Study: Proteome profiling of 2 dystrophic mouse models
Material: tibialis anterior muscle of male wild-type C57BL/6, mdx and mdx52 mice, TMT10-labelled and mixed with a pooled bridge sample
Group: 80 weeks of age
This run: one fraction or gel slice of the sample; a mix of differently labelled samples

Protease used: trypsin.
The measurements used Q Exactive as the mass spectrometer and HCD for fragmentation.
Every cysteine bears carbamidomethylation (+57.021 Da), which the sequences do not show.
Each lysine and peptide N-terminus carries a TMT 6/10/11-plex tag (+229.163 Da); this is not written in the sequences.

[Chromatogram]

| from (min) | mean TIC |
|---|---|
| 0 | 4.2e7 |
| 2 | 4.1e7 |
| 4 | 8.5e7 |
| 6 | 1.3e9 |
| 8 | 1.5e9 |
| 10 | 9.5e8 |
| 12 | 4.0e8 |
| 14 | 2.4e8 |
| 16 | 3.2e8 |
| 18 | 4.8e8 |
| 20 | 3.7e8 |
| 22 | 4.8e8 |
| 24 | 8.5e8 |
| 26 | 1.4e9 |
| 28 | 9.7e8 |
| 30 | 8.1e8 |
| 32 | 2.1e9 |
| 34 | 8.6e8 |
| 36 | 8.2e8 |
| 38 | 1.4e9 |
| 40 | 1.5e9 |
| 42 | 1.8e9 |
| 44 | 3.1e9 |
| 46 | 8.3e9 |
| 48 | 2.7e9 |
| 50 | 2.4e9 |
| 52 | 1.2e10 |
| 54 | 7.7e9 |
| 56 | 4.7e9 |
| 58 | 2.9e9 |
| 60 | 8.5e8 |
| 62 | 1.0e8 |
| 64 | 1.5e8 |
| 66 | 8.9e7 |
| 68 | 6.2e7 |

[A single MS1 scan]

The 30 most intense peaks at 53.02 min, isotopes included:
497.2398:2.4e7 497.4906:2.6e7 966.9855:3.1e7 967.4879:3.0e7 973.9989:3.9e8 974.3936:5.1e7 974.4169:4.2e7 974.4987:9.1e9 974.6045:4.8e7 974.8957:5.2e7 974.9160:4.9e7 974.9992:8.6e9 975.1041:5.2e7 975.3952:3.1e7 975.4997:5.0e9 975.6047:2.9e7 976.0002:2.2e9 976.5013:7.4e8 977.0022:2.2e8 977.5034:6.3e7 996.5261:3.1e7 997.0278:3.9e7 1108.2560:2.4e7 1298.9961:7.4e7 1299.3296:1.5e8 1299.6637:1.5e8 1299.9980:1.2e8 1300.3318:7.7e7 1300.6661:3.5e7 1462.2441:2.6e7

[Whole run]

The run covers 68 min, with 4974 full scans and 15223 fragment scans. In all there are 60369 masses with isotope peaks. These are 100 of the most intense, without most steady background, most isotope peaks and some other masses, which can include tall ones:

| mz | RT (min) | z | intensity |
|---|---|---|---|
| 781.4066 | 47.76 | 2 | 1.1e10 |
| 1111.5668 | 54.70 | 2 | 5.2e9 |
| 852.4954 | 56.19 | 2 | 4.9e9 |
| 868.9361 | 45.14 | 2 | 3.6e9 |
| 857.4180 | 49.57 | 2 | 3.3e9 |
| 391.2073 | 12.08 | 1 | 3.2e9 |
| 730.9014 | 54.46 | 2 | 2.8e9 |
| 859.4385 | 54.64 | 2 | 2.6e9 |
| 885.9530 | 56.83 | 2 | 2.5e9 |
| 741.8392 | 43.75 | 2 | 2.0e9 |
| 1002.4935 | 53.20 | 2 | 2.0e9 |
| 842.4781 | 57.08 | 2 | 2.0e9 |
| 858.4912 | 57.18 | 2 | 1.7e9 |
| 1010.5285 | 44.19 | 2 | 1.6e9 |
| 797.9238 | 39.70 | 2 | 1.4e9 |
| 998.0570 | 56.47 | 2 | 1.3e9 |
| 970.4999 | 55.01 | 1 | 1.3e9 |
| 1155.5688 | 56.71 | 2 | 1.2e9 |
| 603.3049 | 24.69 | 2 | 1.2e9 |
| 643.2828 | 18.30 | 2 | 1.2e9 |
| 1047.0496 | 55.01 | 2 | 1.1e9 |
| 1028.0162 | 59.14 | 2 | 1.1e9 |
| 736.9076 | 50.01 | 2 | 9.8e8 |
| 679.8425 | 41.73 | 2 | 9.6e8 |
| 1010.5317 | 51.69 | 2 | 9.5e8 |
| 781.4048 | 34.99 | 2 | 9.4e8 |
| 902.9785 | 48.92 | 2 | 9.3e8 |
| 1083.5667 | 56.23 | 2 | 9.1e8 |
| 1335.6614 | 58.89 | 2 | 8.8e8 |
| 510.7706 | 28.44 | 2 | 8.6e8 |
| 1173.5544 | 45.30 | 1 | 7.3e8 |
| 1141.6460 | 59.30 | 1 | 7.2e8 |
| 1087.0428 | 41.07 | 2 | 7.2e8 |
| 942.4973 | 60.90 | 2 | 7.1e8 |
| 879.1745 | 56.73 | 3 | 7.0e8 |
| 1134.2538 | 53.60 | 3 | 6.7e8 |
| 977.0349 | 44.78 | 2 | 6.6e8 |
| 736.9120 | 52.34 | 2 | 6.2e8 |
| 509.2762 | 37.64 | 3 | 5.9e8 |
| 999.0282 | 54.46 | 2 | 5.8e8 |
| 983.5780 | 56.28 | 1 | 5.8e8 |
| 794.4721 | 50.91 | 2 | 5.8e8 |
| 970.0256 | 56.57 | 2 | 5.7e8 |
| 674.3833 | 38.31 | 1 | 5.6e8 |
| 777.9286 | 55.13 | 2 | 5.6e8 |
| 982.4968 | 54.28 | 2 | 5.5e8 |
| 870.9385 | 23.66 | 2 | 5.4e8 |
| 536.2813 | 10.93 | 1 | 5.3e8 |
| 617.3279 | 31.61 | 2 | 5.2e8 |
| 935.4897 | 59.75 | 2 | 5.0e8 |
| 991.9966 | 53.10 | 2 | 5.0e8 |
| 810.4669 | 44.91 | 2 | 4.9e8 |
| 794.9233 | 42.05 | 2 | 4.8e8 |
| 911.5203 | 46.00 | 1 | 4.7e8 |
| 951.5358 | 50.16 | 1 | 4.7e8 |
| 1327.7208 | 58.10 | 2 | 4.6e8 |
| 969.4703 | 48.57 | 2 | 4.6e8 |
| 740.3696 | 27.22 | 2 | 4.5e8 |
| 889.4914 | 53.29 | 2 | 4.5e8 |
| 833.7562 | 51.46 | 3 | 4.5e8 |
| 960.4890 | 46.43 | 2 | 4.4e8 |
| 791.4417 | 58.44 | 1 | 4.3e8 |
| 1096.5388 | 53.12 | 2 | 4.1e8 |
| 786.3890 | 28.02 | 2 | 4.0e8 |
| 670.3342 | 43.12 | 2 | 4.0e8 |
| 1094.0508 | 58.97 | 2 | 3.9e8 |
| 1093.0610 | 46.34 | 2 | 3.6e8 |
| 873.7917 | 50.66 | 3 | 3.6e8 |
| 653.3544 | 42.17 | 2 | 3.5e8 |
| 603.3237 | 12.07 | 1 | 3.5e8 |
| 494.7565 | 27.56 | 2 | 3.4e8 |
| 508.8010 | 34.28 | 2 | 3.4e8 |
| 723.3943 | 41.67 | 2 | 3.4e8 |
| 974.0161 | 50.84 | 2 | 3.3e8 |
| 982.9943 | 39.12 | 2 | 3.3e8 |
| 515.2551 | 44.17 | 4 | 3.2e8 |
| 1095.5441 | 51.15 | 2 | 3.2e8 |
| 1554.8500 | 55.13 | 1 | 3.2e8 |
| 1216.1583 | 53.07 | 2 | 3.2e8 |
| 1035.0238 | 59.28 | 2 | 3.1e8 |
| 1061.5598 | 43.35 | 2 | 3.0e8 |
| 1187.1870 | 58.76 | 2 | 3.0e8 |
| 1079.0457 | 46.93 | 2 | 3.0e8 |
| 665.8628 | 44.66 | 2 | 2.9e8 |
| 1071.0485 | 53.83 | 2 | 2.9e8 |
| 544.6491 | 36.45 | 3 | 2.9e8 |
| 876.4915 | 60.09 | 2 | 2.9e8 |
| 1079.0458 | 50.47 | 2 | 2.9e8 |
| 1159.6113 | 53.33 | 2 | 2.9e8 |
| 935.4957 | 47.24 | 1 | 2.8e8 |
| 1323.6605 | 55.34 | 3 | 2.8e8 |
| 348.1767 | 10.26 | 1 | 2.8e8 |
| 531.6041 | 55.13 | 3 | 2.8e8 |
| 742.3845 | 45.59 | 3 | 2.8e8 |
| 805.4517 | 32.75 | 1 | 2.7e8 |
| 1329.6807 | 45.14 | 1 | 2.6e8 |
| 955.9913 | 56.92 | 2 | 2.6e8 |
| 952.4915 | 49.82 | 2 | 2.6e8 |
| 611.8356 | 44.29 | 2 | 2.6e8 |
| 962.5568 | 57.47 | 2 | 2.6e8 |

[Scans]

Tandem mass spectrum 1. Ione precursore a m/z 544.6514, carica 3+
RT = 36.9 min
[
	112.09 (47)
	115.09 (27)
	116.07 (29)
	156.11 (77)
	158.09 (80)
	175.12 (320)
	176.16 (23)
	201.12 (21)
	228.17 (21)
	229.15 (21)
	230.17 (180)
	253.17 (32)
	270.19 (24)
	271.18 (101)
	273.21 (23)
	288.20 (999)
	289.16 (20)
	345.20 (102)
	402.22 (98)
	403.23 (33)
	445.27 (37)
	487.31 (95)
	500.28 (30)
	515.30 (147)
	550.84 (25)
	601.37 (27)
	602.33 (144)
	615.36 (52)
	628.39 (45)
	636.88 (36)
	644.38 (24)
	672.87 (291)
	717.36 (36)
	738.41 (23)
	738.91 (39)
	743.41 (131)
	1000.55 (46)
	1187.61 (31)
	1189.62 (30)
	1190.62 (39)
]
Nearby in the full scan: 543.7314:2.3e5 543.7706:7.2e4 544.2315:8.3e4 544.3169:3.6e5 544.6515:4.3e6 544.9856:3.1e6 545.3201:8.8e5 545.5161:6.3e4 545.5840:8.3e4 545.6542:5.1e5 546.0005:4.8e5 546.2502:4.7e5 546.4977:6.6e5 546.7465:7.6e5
Putative IDs:
#1 DGIIDKEDLR, confident
Fragment assignments: 112.09 -> immonium R-NH3, 158.09 -> y_1-NH3, 175.12 -> y_1, 230.17 -> intact tag, 270.19 -> y_2-H2O, 271.18 -> y_2-NH3, 288.20 -> y_2, 345.20 -> b_1, 402.22 -> b_2, 403.23 -> y_3, 445.27 -> y_5(2+), 487.31 -> a_3, 515.30 -> b_3, 550.84 -> b_6(2+), 602.33 -> internal DKE, 615.36 -> b_7(2+), 628.39 -> b_4, 644.38 -> y_9(2+), 672.87 -> b_8(2+), 717.36 -> internal DKED, 743.41 -> b_5

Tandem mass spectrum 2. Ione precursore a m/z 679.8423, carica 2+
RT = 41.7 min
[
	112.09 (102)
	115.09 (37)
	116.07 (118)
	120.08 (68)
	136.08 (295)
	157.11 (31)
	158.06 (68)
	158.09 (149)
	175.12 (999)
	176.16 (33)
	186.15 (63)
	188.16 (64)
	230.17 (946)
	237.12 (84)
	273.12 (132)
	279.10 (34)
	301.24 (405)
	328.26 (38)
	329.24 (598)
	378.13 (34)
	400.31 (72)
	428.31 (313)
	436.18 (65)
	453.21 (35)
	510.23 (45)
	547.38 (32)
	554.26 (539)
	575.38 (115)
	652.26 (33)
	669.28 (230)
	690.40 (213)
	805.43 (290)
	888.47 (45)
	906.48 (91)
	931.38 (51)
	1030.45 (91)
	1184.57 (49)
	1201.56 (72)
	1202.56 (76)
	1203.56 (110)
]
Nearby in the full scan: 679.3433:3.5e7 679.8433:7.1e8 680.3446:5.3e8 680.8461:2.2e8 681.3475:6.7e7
Putative IDs:
#1 VVFDDTYDR, confident
Fragment assignments: 112.09 -> immonium R-NH3, 120.08 -> immonium F, 136.08 -> immonium Y, 157.11 -> y_1-H2O, 158.09 -> y_1-NH3, 175.12 -> y_1, 230.17 -> intact tag, 273.12 -> y_2-NH3, 279.10 -> internal YD, 301.24 -> a_1, 329.24 -> b_1, 378.13 -> internal FDD, 400.31 -> a_2, 428.31 -> b_2, 436.18 -> y_3-NH3, 453.21 -> y_3, 547.38 -> a_3, 554.26 -> y_4, 575.38 -> b_3, 652.26 -> y_5-NH3, 669.28 -> y_5, 690.40 -> b_4, 805.43 -> b_5, 888.47 -> b_6-H2O, 906.48 -> b_6, 931.38 -> y_7, 1030.45 -> y_8, 1184.57 -> b_8

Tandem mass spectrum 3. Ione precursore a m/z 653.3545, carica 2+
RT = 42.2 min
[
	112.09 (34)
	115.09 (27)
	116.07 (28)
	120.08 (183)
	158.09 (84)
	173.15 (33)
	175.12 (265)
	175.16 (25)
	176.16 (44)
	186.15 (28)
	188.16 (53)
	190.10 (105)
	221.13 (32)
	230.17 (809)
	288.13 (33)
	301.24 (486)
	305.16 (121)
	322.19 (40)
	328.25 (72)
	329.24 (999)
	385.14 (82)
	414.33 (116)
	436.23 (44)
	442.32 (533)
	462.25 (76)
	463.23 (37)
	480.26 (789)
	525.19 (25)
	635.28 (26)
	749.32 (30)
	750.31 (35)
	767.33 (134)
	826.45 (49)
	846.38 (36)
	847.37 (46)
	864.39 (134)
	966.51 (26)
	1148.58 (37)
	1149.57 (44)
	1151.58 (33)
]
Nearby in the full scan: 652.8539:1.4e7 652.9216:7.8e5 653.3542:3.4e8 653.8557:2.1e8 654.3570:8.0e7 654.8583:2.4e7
Putative IDs:
#1 VIPN[+0.9840]GDGTFR, likely
Fragment assignments: 112.09 -> immonium R-NH3, 120.08 -> immonium F, 158.09 -> y_1-NH3, 175.12 -> y_1, 230.17 -> intact tag, 301.24 -> a_1, 305.16 -> y_2-NH3, 322.19 -> y_2, 329.24 -> b_1, 385.14 -> internal PN[+0.9840]GD, 414.33 -> a_2, 442.32 -> b_2, 462.25 -> y_4-H2O, 463.23 -> y_4-NH3, 480.26 -> y_4, 635.28 -> y_6-NH3, 749.32 -> y_7-H2O, 750.31 -> y_7-NH3, 767.33 -> y_7, 826.45 -> b_6, 846.38 -> y_8-H2O, 864.39 -> y_8, 966.51 -> b_8-H2O

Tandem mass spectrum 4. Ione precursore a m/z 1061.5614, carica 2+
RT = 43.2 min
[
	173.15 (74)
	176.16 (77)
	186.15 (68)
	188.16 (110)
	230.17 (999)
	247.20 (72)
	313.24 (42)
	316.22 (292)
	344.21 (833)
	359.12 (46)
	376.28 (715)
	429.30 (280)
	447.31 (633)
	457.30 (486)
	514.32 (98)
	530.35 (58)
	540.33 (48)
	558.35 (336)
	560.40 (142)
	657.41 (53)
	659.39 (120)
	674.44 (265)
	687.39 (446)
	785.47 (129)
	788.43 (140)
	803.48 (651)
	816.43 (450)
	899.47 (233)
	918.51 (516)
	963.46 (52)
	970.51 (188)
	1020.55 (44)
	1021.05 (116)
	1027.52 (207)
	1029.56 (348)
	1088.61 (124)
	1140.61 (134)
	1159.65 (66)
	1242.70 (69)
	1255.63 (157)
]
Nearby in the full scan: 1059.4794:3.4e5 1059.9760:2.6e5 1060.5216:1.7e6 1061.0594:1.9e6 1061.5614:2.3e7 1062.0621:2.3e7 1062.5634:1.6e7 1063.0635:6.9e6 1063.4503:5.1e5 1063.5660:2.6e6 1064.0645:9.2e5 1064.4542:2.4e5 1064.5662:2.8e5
Putative IDs:
#1 NLTEEM[+15.9949]AGLDENIAK, confident
Fragment assignments: 230.17 -> intact tag, 316.22 -> a_1, 344.21 -> b_1, 359.12 -> internal DEN, 376.28 -> y_1, 429.30 -> a_2, 447.31 -> y_2, 457.30 -> b_2, 530.35 -> a_3, 540.33 -> b_3-H2O, 558.35 -> b_3, 560.40 -> y_3, 657.41 -> y_4-NH3, 659.39 -> a_4, 674.44 -> y_4, 687.39 -> b_4, 785.47 -> y_5-H2O, 788.43 -> a_5, 803.48 -> y_5, 816.43 -> b_5, 899.47 -> b_6-CH4SO, 918.51 -> y_6, 963.46 -> b_6, 970.51 -> b_7-CH4SO, 1027.52 -> b_8-CH4SO, 1029.56 -> p-CH4SO(2+), 1088.61 -> y_8, 1140.61 -> b_9-CH4SO, 1159.65 -> y_9, 1242.70 -> y_10-CH4SO, 1255.63 -> b_10-CH4SO

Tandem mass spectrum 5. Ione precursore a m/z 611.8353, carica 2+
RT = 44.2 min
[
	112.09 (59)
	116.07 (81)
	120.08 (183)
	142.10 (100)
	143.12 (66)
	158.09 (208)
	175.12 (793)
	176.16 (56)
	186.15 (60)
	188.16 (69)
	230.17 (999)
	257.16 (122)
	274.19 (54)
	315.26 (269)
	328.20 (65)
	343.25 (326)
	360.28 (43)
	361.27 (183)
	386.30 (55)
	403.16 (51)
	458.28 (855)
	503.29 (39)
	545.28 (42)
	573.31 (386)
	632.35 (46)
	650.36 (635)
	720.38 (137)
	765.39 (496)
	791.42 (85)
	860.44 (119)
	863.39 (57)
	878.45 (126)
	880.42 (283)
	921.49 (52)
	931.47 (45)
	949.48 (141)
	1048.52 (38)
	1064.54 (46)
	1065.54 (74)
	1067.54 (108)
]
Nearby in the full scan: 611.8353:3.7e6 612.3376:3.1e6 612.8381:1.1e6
Putative IDs:
#1 LN[+0.9840]DFASAVR, confident
Fragment assignments: 112.09 -> immonium R-NH3, 120.08 -> immonium F, 158.09 -> y_1-NH3, 175.12 -> y_1, 230.17 -> intact tag, 257.16 -> y_2-NH3, 274.19 -> y_2, 315.26 -> a_1, 328.20 -> y_3-NH3, 343.25 -> b_1, 458.28 -> b_2, 503.29 -> y_5, 573.31 -> b_3, 632.35 -> y_6-H2O, 650.36 -> y_6, 720.38 -> b_4, 765.39 -> y_7, 860.44 -> b_6-H2O, 863.39 -> y_8-NH3, 878.45 -> b_6, 880.42 -> y_8, 921.49 -> a_7, 931.47 -> b_7-H2O, 949.48 -> b_7

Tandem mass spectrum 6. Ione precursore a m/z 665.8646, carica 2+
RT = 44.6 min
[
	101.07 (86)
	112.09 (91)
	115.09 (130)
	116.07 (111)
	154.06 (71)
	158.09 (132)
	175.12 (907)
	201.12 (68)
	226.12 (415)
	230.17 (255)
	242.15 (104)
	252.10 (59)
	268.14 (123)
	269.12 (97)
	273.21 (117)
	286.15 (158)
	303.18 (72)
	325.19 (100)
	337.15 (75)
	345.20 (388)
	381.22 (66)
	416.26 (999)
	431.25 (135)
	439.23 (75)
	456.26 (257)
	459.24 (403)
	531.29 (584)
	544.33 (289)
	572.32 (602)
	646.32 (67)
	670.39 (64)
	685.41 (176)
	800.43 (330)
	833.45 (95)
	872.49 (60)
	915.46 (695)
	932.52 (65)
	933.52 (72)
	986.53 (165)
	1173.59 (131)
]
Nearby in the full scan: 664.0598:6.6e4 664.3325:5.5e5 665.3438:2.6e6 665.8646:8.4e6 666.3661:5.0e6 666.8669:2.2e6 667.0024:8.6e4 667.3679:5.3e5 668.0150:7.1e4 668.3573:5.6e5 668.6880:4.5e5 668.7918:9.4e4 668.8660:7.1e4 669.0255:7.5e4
Putative IDs:
#1 DNLIDDLQR, confident
Fragment assignments: 101.07 -> immonium Q, 112.09 -> immonium R-NH3, 158.09 -> y_1-NH3, 175.12 -> y_1, 230.17 -> intact tag, 242.15 -> internal LQ, 286.15 -> y_2-NH3, 303.18 -> y_2, 345.20 -> b_1, 416.26 -> y_3, 431.25 -> a_2, 459.24 -> b_2, 531.29 -> y_4, 544.33 -> a_3, 572.32 -> b_3, 646.32 -> y_5, 685.41 -> b_4, 800.43 -> b_5, 872.49 -> y_7, 915.46 -> b_6, 986.53 -> y_8

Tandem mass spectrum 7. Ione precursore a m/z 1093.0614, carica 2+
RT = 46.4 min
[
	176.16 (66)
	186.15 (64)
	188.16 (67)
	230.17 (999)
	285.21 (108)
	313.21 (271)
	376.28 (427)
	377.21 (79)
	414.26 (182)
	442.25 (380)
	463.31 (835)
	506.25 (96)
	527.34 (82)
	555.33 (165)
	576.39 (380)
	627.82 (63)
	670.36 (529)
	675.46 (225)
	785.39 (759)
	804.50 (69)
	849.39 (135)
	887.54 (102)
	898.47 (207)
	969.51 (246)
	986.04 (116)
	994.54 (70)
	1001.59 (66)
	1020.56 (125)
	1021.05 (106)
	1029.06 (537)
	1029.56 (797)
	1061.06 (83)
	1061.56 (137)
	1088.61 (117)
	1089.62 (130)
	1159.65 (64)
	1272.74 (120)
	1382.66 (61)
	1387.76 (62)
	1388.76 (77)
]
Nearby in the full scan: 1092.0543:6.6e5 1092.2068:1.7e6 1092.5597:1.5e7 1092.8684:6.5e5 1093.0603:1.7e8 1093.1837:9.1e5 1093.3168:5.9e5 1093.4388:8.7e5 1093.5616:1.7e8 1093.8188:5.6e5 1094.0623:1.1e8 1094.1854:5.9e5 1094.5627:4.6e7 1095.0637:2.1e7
Putative IDs:
#1 M[+15.9949]EIDDLASNM[+15.9949]EVISK, confident
Fragment assignments: 230.17 -> intact tag, 376.28 -> y_1, 377.21 -> b_1, 442.25 -> b_2-CH4SO, 463.31 -> y_2, 506.25 -> b_2, 555.33 -> b_3-CH4SO, 576.39 -> y_3, 670.36 -> b_4-CH4SO, 675.46 -> y_4, 785.39 -> b_5-CH4SO, 804.50 -> y_5, 849.39 -> b_5, 887.54 -> y_6-CH4SO, 898.47 -> b_6-CH4SO, 969.51 -> b_7-CH4SO, 1001.59 -> y_7-CH4SO, 1061.06 -> p-CH4SO(2+), 1061.56 -> p-CH4SO(2+) M+1, 1088.61 -> y_8-CH4SO, 1089.62 -> y_8-CH4SO M+1, 1159.65 -> y_9-CH4SO, 1272.74 -> y_10-CH4SO, 1387.76 -> y_11-CH4SO, 1388.76 -> y_11-CH4SO M+1

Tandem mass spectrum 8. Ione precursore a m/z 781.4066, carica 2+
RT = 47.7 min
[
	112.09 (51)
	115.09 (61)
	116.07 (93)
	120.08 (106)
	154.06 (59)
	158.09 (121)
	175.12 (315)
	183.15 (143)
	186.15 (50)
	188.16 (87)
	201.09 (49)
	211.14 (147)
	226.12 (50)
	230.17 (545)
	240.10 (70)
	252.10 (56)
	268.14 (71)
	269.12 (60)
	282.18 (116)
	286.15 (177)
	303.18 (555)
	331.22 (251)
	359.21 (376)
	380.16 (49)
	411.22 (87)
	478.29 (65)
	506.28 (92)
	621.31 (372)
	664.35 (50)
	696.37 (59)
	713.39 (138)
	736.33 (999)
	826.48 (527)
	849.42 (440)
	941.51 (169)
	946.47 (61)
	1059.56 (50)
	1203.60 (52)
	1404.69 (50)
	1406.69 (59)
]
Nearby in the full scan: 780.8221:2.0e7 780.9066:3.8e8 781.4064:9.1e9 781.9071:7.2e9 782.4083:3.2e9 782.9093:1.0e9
Putative IDs:
#1 EFDDLPLAEQR, confident
Fragment assignments: 112.09 -> immonium R-NH3, 120.08 -> immonium F, 158.09 -> y_1-NH3, 175.12 -> y_1, 183.15 -> internal LP-CO, 201.09 -> internal AE, 211.14 -> internal LP, 230.17 -> intact tag, 282.18 -> internal PLA, 286.15 -> y_2-NH3, 303.18 -> y_2, 331.22 -> a_1, 359.21 -> b_1, 411.22 -> internal PLAE, 478.29 -> a_2, 506.28 -> b_2, 621.31 -> b_3, 696.37 -> y_6-NH3, 713.39 -> y_6, 736.33 -> b_4, 826.48 -> y_7, 849.42 -> b_5, 941.51 -> y_8, 946.47 -> b_6, 1059.56 -> b_7, 1203.60 -> y_10

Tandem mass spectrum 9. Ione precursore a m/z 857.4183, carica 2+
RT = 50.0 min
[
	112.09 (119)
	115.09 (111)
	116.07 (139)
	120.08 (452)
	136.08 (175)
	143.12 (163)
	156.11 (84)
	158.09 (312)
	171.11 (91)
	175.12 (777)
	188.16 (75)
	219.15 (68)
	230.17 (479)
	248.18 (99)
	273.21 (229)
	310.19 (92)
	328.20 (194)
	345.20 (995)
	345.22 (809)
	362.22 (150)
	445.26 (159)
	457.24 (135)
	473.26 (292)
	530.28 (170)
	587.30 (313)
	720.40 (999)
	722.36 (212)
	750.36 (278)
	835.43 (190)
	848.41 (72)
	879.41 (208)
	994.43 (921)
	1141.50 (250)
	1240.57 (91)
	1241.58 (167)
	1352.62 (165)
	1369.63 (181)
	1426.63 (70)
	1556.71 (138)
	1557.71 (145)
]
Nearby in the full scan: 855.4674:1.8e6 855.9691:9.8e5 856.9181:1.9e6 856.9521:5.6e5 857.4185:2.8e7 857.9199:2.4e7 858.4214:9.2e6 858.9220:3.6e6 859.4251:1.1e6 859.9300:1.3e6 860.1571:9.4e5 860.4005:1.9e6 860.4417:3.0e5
Putative IDs:
#1 DQGGYEDFVEGLR, confident
Fragment assignments: 112.09 -> immonium R-NH3, 120.08 -> immonium F, 136.08 -> immonium Y, 143.12 -> internal GL-CO, 158.09 -> y_1-NH3, 171.11 -> internal GL, 175.12 -> y_1, 230.17 -> intact tag, 328.20 -> y_3-NH3, 345.20 -> b_1, 345.22 -> y_3, 445.26 -> a_2, 457.24 -> y_4-NH3, 473.26 -> b_2, 530.28 -> b_3, 587.30 -> b_4, 720.40 -> y_6, 722.36 -> a_5, 750.36 -> b_5, 835.43 -> y_7, 848.41 -> p-H2O(2+), 879.41 -> b_6, 994.43 -> b_7, 1141.50 -> b_8, 1240.57 -> b_9, 1241.58 -> y_11, 1352.62 -> y_12-NH3, 1426.63 -> b_11

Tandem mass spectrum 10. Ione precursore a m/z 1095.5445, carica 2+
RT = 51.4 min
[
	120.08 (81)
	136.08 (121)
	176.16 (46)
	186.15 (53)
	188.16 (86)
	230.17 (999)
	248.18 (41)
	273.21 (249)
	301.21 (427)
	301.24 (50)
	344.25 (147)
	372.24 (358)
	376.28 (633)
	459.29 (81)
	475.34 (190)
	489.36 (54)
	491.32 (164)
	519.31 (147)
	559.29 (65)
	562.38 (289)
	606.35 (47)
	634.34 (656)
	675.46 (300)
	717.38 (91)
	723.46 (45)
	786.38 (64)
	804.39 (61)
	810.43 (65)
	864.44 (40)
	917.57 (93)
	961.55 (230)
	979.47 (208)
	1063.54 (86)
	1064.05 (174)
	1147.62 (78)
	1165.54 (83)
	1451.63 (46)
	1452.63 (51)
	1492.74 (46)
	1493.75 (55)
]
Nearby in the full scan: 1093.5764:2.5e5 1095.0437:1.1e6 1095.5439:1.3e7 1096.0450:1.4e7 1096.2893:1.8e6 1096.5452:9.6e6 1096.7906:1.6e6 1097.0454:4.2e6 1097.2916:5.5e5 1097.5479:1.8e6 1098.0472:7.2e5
Putative IDs:
#1 AAFDM[+15.9949]FDADGGGDISVK, confident
Fragment assignments: 120.08 -> immonium F, 230.17 -> intact tag, 273.21 -> a_1, 301.21 -> b_1, 344.25 -> a_2, 372.24 -> b_2, 376.28 -> y_1, 475.34 -> y_2, 491.32 -> a_3, 519.31 -> b_3, 562.38 -> y_3, 606.35 -> a_4, 634.34 -> b_4, 675.46 -> y_4, 717.38 -> b_5-CH4SO, 864.44 -> b_6-CH4SO, 961.55 -> y_8, 979.47 -> b_7-CH4SO, 1063.54 -> p-CH4SO(2+), 1064.05 -> p-CH4SO(2+) M+1, 1147.62 -> y_10, 1165.54 -> b_9-CH4SO, 1451.63 -> b_13-CH4SO, 1452.63 -> b_13-CH4SO M+1

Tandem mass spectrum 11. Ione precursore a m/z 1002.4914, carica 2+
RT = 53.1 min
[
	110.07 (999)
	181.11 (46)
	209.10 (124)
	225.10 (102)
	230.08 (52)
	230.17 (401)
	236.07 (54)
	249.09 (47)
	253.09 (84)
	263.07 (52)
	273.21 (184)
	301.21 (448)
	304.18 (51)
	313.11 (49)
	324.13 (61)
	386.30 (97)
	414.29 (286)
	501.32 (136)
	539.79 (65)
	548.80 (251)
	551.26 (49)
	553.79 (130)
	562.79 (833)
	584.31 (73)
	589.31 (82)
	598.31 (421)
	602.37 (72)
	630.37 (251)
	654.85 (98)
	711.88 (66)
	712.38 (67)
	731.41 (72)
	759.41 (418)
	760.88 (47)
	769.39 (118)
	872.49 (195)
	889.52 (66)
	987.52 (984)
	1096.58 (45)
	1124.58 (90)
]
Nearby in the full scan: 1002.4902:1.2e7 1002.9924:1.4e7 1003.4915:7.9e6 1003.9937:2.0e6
Putative IDs:
#1 AISEELDHALNDM[+15.9949]TSI, confident
Fragment assignments: 110.07 -> immonium H, 181.11 -> internal HA-CO, 209.10 -> internal HA, 225.10 -> internal DH-CO, 230.08 -> internal ND, 230.17 -> intact tag, 249.09 -> internal M[+15.9949]T, 253.09 -> internal DH, 263.07 -> internal DM[+15.9949], 273.21 -> a_1, 301.21 -> b_1, 324.13 -> internal DHA, 386.30 -> a_2, 414.29 -> b_2, 501.32 -> b_3, 553.79 -> b_8-H2O(2+), 562.79 -> b_8(2+), 589.31 -> b_9-H2O(2+), 598.31 -> b_9(2+), 602.37 -> a_4, 630.37 -> b_4, 654.85 -> b_10(2+), 711.88 -> b_11(2+), 712.38 -> b_11(2+) M+1, 731.41 -> a_5, 759.41 -> b_5, 760.88 -> b_12-NH3(2+), 769.39 -> b_12(2+), 872.49 -> b_6, 987.52 -> b_7, 1096.58 -> a_8, 1124.58 -> b_8

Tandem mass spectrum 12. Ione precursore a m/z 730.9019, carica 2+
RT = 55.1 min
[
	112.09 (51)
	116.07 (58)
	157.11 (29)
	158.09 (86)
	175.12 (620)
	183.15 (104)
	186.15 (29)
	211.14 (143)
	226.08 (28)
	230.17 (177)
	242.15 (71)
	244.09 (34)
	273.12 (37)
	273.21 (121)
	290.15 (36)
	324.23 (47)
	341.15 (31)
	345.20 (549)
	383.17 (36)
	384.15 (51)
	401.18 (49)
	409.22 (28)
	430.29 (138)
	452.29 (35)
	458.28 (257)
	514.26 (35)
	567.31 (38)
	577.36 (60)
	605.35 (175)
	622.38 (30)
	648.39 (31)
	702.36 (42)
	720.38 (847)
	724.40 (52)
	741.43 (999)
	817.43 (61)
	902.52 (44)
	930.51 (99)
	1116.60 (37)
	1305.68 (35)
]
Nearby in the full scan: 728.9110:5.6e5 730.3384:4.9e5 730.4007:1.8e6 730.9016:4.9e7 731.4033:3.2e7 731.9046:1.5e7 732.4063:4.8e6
Putative IDs:
#1 DLFDPIIQDR, confident
Fragment assignments: 112.09 -> immonium R-NH3, 157.11 -> y_1-H2O, 158.09 -> y_1-NH3, 175.12 -> y_1, 183.15 -> internal PI-CO, 211.14 -> internal PI, 230.17 -> intact tag, 242.15 -> internal IQ, 244.09 -> internal QD, 273.12 -> y_2-NH3, 290.15 -> y_2, 324.23 -> internal PII, 345.20 -> b_1, 401.18 -> y_3-NH3, 430.29 -> a_2, 452.29 -> internal PIIQ, 458.28 -> b_2, 514.26 -> y_4-NH3, 567.31 -> internal PIIQD, 577.36 -> a_3, 605.35 -> b_3, 702.36 -> b_4-H2O, 720.38 -> b_4, 724.40 -> y_6-NH3, 741.43 -> y_6, 817.43 -> b_5, 902.52 -> a_6, 930.51 -> b_6, 1116.60 -> y_9

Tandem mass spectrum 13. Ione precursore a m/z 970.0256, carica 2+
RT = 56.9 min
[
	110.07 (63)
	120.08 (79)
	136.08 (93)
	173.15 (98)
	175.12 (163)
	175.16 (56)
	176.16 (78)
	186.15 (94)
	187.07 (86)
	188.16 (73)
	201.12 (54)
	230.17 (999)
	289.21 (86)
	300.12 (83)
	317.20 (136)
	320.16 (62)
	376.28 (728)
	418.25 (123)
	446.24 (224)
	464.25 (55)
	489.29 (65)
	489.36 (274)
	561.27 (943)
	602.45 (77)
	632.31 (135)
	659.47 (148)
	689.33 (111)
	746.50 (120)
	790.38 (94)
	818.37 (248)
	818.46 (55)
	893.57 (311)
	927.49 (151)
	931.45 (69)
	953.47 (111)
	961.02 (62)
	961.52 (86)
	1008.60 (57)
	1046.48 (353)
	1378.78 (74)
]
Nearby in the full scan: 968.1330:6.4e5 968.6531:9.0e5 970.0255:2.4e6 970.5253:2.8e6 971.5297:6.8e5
Putative IDs:
#1 SEDAGELDFSGLLK, confident
Fragment assignments: 120.08 -> immonium F, 187.07 -> internal DA, 230.17 -> intact tag, 289.21 -> a_1, 317.20 -> b_1, 376.28 -> y_1, 418.25 -> a_2, 446.24 -> b_2, 489.36 -> y_2, 561.27 -> b_3, 602.45 -> y_3, 632.31 -> b_4, 659.47 -> y_4, 689.33 -> b_5, 746.50 -> y_5, 790.38 -> a_6, 818.37 -> b_6, 893.57 -> y_6, 931.45 -> b_7, 961.02 -> p-H2O(2+), 961.52 -> p-NH3(2+), 1008.60 -> y_7, 1046.48 -> b_8, 1378.78 -> y_11

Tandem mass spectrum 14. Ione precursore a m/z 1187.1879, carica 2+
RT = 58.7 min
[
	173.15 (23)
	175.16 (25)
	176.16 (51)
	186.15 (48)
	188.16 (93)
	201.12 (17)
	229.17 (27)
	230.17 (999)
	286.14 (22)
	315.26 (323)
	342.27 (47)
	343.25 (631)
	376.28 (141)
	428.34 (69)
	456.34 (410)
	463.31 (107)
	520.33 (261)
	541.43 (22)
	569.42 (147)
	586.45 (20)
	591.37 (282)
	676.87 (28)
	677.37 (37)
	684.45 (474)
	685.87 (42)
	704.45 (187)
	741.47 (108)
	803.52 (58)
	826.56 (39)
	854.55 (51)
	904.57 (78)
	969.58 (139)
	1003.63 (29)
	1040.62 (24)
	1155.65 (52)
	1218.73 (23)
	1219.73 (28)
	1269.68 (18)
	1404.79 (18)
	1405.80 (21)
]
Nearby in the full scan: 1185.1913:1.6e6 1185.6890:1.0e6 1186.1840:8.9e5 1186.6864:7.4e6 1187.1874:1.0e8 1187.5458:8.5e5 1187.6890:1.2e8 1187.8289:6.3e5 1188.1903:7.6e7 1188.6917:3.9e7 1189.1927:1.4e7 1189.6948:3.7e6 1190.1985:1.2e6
Putative IDs:
#1 IILDGLDADNTVTVIAGSK, confident
Fragment assignments: 201.12 -> internal TV, 230.17 -> intact tag, 286.14 -> internal LDG, 315.26 -> a_1, 343.25 -> b_1, 376.28 -> y_1, 428.34 -> a_2, 456.34 -> b_2, 463.31 -> y_2, 520.33 -> y_3, 541.43 -> a_3, 569.42 -> b_3, 591.37 -> y_4, 684.45 -> b_4, 704.45 -> y_5, 741.47 -> b_5, 803.52 -> y_6, 826.56 -> a_6, 854.55 -> b_6, 904.57 -> y_7, 969.58 -> b_7, 1003.63 -> y_8, 1040.62 -> b_8, 1155.65 -> b_9, 1218.73 -> y_10, 1219.73 -> y_10 M+1, 1269.68 -> b_10, 1404.79 -> y_12, 1405.80 -> y_12 M+1

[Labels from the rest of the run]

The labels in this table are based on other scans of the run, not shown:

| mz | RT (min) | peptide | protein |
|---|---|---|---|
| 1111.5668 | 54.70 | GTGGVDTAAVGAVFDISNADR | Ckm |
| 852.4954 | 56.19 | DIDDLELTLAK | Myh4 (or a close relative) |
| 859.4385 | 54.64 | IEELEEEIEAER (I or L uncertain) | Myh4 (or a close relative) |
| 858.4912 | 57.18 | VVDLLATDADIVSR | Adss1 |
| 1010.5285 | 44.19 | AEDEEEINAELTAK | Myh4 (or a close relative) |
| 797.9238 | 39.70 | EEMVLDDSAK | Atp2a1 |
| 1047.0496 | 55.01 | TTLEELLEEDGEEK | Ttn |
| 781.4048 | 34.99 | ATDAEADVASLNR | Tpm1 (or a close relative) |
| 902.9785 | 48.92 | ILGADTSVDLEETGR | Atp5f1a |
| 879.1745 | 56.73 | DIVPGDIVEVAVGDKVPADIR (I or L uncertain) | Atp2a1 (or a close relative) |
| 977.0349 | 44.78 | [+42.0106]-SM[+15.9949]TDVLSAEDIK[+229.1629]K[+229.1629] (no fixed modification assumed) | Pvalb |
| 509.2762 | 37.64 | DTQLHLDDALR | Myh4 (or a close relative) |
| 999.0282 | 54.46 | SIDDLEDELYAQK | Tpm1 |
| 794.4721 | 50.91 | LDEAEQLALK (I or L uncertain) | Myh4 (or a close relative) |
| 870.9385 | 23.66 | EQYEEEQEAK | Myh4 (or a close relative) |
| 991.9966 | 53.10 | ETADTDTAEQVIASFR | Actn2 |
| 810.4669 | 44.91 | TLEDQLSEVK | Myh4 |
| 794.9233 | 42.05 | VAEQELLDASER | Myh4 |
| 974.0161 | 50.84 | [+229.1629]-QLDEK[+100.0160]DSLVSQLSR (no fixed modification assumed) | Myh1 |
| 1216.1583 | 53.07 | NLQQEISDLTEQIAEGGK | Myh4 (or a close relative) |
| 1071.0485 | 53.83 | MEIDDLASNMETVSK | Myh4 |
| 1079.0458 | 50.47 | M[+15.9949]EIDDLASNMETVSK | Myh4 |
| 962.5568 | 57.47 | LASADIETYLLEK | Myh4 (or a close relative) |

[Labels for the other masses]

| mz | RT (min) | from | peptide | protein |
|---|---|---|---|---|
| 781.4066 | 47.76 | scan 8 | EFDDLPLAEQR | Atp2a1 |
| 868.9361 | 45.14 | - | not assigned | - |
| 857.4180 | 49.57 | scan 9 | DQGGYEDFVEGLR | Myl1 |
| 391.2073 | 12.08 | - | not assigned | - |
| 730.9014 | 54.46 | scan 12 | DLFDPIIQDR | Ckm |
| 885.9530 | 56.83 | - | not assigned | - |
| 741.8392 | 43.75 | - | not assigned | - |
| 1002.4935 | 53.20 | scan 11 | AISEELDHALNDM[+15.9949]TSI | Tpm1 |
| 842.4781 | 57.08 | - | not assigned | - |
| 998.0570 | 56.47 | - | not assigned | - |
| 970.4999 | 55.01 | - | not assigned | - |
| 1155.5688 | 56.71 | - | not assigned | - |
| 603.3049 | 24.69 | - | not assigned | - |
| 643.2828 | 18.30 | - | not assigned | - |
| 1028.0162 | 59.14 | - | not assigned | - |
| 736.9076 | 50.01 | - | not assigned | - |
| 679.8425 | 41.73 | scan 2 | VVFDDTYDR | Ca3 |
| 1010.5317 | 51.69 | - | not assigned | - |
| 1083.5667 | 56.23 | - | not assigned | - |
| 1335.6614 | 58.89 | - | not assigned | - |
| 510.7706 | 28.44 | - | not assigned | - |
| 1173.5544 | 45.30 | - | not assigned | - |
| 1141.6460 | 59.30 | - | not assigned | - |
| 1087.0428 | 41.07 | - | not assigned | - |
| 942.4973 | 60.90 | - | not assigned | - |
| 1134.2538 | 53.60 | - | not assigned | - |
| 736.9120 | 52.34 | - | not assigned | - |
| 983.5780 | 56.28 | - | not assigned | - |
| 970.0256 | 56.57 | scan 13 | SEDAGELDFSGLLK | Mybpc2 |
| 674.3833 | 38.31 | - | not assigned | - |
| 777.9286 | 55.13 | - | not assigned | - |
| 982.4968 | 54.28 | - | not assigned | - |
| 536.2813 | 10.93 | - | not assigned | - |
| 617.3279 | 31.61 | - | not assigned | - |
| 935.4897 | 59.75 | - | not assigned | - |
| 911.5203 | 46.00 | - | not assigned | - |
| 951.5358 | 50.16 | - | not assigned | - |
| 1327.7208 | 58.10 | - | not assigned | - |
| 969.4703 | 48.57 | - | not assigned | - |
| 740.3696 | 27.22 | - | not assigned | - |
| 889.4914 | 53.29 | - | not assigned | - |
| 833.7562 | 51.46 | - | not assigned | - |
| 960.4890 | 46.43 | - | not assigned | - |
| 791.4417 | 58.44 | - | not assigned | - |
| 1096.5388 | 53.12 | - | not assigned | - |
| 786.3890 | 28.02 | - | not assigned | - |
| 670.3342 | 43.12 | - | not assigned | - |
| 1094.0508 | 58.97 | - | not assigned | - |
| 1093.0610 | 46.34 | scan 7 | M[+15.9949]EIDDLASNM[+15.9949]EVISK | Myh1 |
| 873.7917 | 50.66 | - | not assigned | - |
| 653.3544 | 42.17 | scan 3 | VIPN[+0.9840]GDGTFR (uncertain) | Flnc, if the peptide is right |
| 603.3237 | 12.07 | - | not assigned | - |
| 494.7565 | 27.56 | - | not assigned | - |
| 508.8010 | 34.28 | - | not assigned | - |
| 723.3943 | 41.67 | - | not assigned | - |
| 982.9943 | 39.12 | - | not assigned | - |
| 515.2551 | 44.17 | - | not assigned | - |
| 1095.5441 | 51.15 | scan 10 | AAFDM[+15.9949]FDADGGGDISVK | Tnnc2 |
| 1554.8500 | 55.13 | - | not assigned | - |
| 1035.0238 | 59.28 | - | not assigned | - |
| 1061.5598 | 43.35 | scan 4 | NLTEEM[+15.9949]AGLDENIAK | Myh4 (or a close relative) |
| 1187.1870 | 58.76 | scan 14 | IILDGLDADNTVTVIAGSK | Mybpc1 |
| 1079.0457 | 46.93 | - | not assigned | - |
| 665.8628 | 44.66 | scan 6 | DNLIDDLQR | Des |
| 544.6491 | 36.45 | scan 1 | DGIIDKEDLR | Myl11 |
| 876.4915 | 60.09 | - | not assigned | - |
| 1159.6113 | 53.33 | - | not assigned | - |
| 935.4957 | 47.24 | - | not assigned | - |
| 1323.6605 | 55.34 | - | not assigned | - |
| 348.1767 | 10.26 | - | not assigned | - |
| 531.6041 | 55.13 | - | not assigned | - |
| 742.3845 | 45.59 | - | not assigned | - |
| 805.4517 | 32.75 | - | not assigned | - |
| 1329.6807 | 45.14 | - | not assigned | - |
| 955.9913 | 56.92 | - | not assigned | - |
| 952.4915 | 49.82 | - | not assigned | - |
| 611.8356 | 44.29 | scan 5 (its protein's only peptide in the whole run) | LN[+0.9840]DFASAVR | Cox5a (rests on one peptide) |

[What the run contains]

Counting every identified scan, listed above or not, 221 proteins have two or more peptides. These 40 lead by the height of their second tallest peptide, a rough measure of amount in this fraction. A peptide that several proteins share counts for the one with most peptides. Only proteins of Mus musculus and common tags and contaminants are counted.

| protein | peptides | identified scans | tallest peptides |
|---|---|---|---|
| Myosin-4 (Myh4, Q5SX39) | 80 | 181 | 9.1e9 4.9e9 2.6e9 |
| Sarcoplasmic/endoplasmic reticulum calcium ATPase 1 (Atp2a1, Q8R429) | 21 | 65 | 1.1e10 3.7e9 7.0e8 |
| Creatine kinase M-type (Ckm, P07310) | 10 | 45 | 5.2e9 2.8e9 1.6e8 |
| Tropomyosin alpha-1 chain (Tpm1, P58771) | 20 | 31 | 2.0e9 9.4e8 5.8e8 |
| Actin, alpha skeletal muscle (Acta1, P68134) | 17 | 51 | 2.3e9 3.9e8 1.9e8 |
| Myosin-1 (Myh1, Q5SX40) | 22 | 38 | 3.6e8 3.3e8 1.8e8 |
| Titin (Ttn, A2ASS6) | 206 | 271 | 1.1e9 2.1e8 1.7e8 |
| Myosin regulatory light chain 11 (Myl11, P97457) | 14 | 33 | 2.9e8 2.1e8 1.8e8 |
| Troponin C, skeletal muscle (Tnnc2, P20801) | 8 | 15 | 3.2e8 2.1e8 1.7e8 |
| Parvalbumin alpha (Pvalb, P32848) | 4 | 11 | 6.6e8 1.4e8 4.2e6 |
| Fructose-bisphosphate aldolase A (Aldoa, P05064) | 6 | 9 | 2.3e8 1.4e8 9.2e7 |
| Tropomyosin beta chain (Tpm2, P58774) | 5 | 7 | 9.2e8 1.4e8 2.1e7 |
| Myomesin-1 (Myom1, Q62234) | 13 | 16 | 1.3e8 1.1e8 4.5e7 |
| Calsequestrin-1 (Casq1, O09165) | 10 | 12 | 2.1e8 1.1e8 6.0e7 |
| Obscurin (Obscn, A2AAJ9) | 19 | 23 | 1.1e8 1.0e8 3.9e7 |
| Myosin-binding protein C, fast-type (Mybpc2, Q5XKE0) | 18 | 22 | 5.7e8 9.1e7 8.1e7 |
| NADH dehydrogenase [ubiquinone] flavoprotein 2, mitochondrial (Ndufv2, Q9D6J6) | 3 | 3 | 9.0e7 8.9e7 1.9e6 |
| Desmin (Des, P31001) | 11 | 15 | 2.9e8 8.7e7 2.7e7 |
| Filamin-C (Flnc, Q8VHX6) | 15 | 23 | 3.5e8 8.4e7 4.4e7 |
| Troponin T, fast skeletal muscle (Tnnt3, Q9QZ47) | 6 | 7 | 1.9e8 8.3e7 4.1e7 |
| Myosin light chain 1/3, skeletal muscle isoform (Myl1, P05977) | 6 | 16 | 3.3e9 8.2e7 1.9e7 |
| Myomesin 2 (Myom2, Q14BI5) | 12 | 24 | 9.7e7 7.9e7 3.9e7 |
| Myosin-binding protein C, slow-type (Mybpc1, Q6P6L5) | 22 | 33 | 3.0e8 7.6e7 6.2e7 |
| Alpha-actinin-3 (Actn3, O88990) | 20 | 30 | 1.3e8 6.9e7 3.3e7 |
| ATP synthase F(1) complex subunit alpha, mitochondrial (Atp5f1a, Q03265) | 8 | 15 | 9.3e8 6.7e7 3.7e7 |
| Phosphoglucomutase-1 (Pgm1, Q9D0F9) | 6 | 10 | 6.9e7 6.5e7 3.5e7 |
| ATP synthase F(1) complex catalytic subunit beta, mitochondrial (Atp5f1b, P56480) | 5 | 7 | 2.1e8 6.2e7 2.4e7 |
| Glycogen phosphorylase, muscle form (Pygm, Q9WUB3) | 12 | 16 | 1.6e8 5.7e7 4.3e7 |
| Transitional endoplasmic reticulum ATPase (Vcp, Q01853) | 6 | 6 | 8.4e7 5.2e7 7.1e6 |
| Adenylosuccinate synthetase isozyme 1 (Adss1, P28650) | 2 | 3 | 1.7e9 5.2e7 |
| Nebulin (Neb, A0A571BF58) | 41 | 49 | 1.8e8 5.1e7 3.0e7 |
| Adenylate kinase isoenzyme 1 (Ak1, Q9R0Y5) | 4 | 6 | 9.0e7 5.0e7 3.9e7 |
| Pyruvate kinase PKM (Pkm, P52480) | 11 | 17 | 5.2e7 4.1e7 3.6e7 |
| Creatine kinase S-type, mitochondrial (Ckmt2, Q6P8J7) | 5 | 8 | 5.2e7 4.0e7 1.0e7 |
| Albumin (Alb, P07724) | 8 | 10 | 6.1e7 2.9e7 8.1e6 |
| Beta-enolase (Eno3, P21550) | 7 | 11 | 1.0e8 2.7e7 1.9e7 |
| Glucose-6-phosphate isomerase (Gpi, P06745) | 4 | 6 | 2.6e7 2.2e7 3.3e6 |
| Alpha-actinin-2 (Actn2, Q9JI91) | 11 | 18 | 5.0e8 2.1e7 1.8e7 |
| Sarcalumenin (Srl, Q7TQ48) | 10 | 13 | 5.9e7 2.1e7 1.4e7 |
| Heat shock protein HSP 90-beta (Hsp90ab1, P11499) | 6 | 6 | 2.0e7 1.9e7 8.6e6 |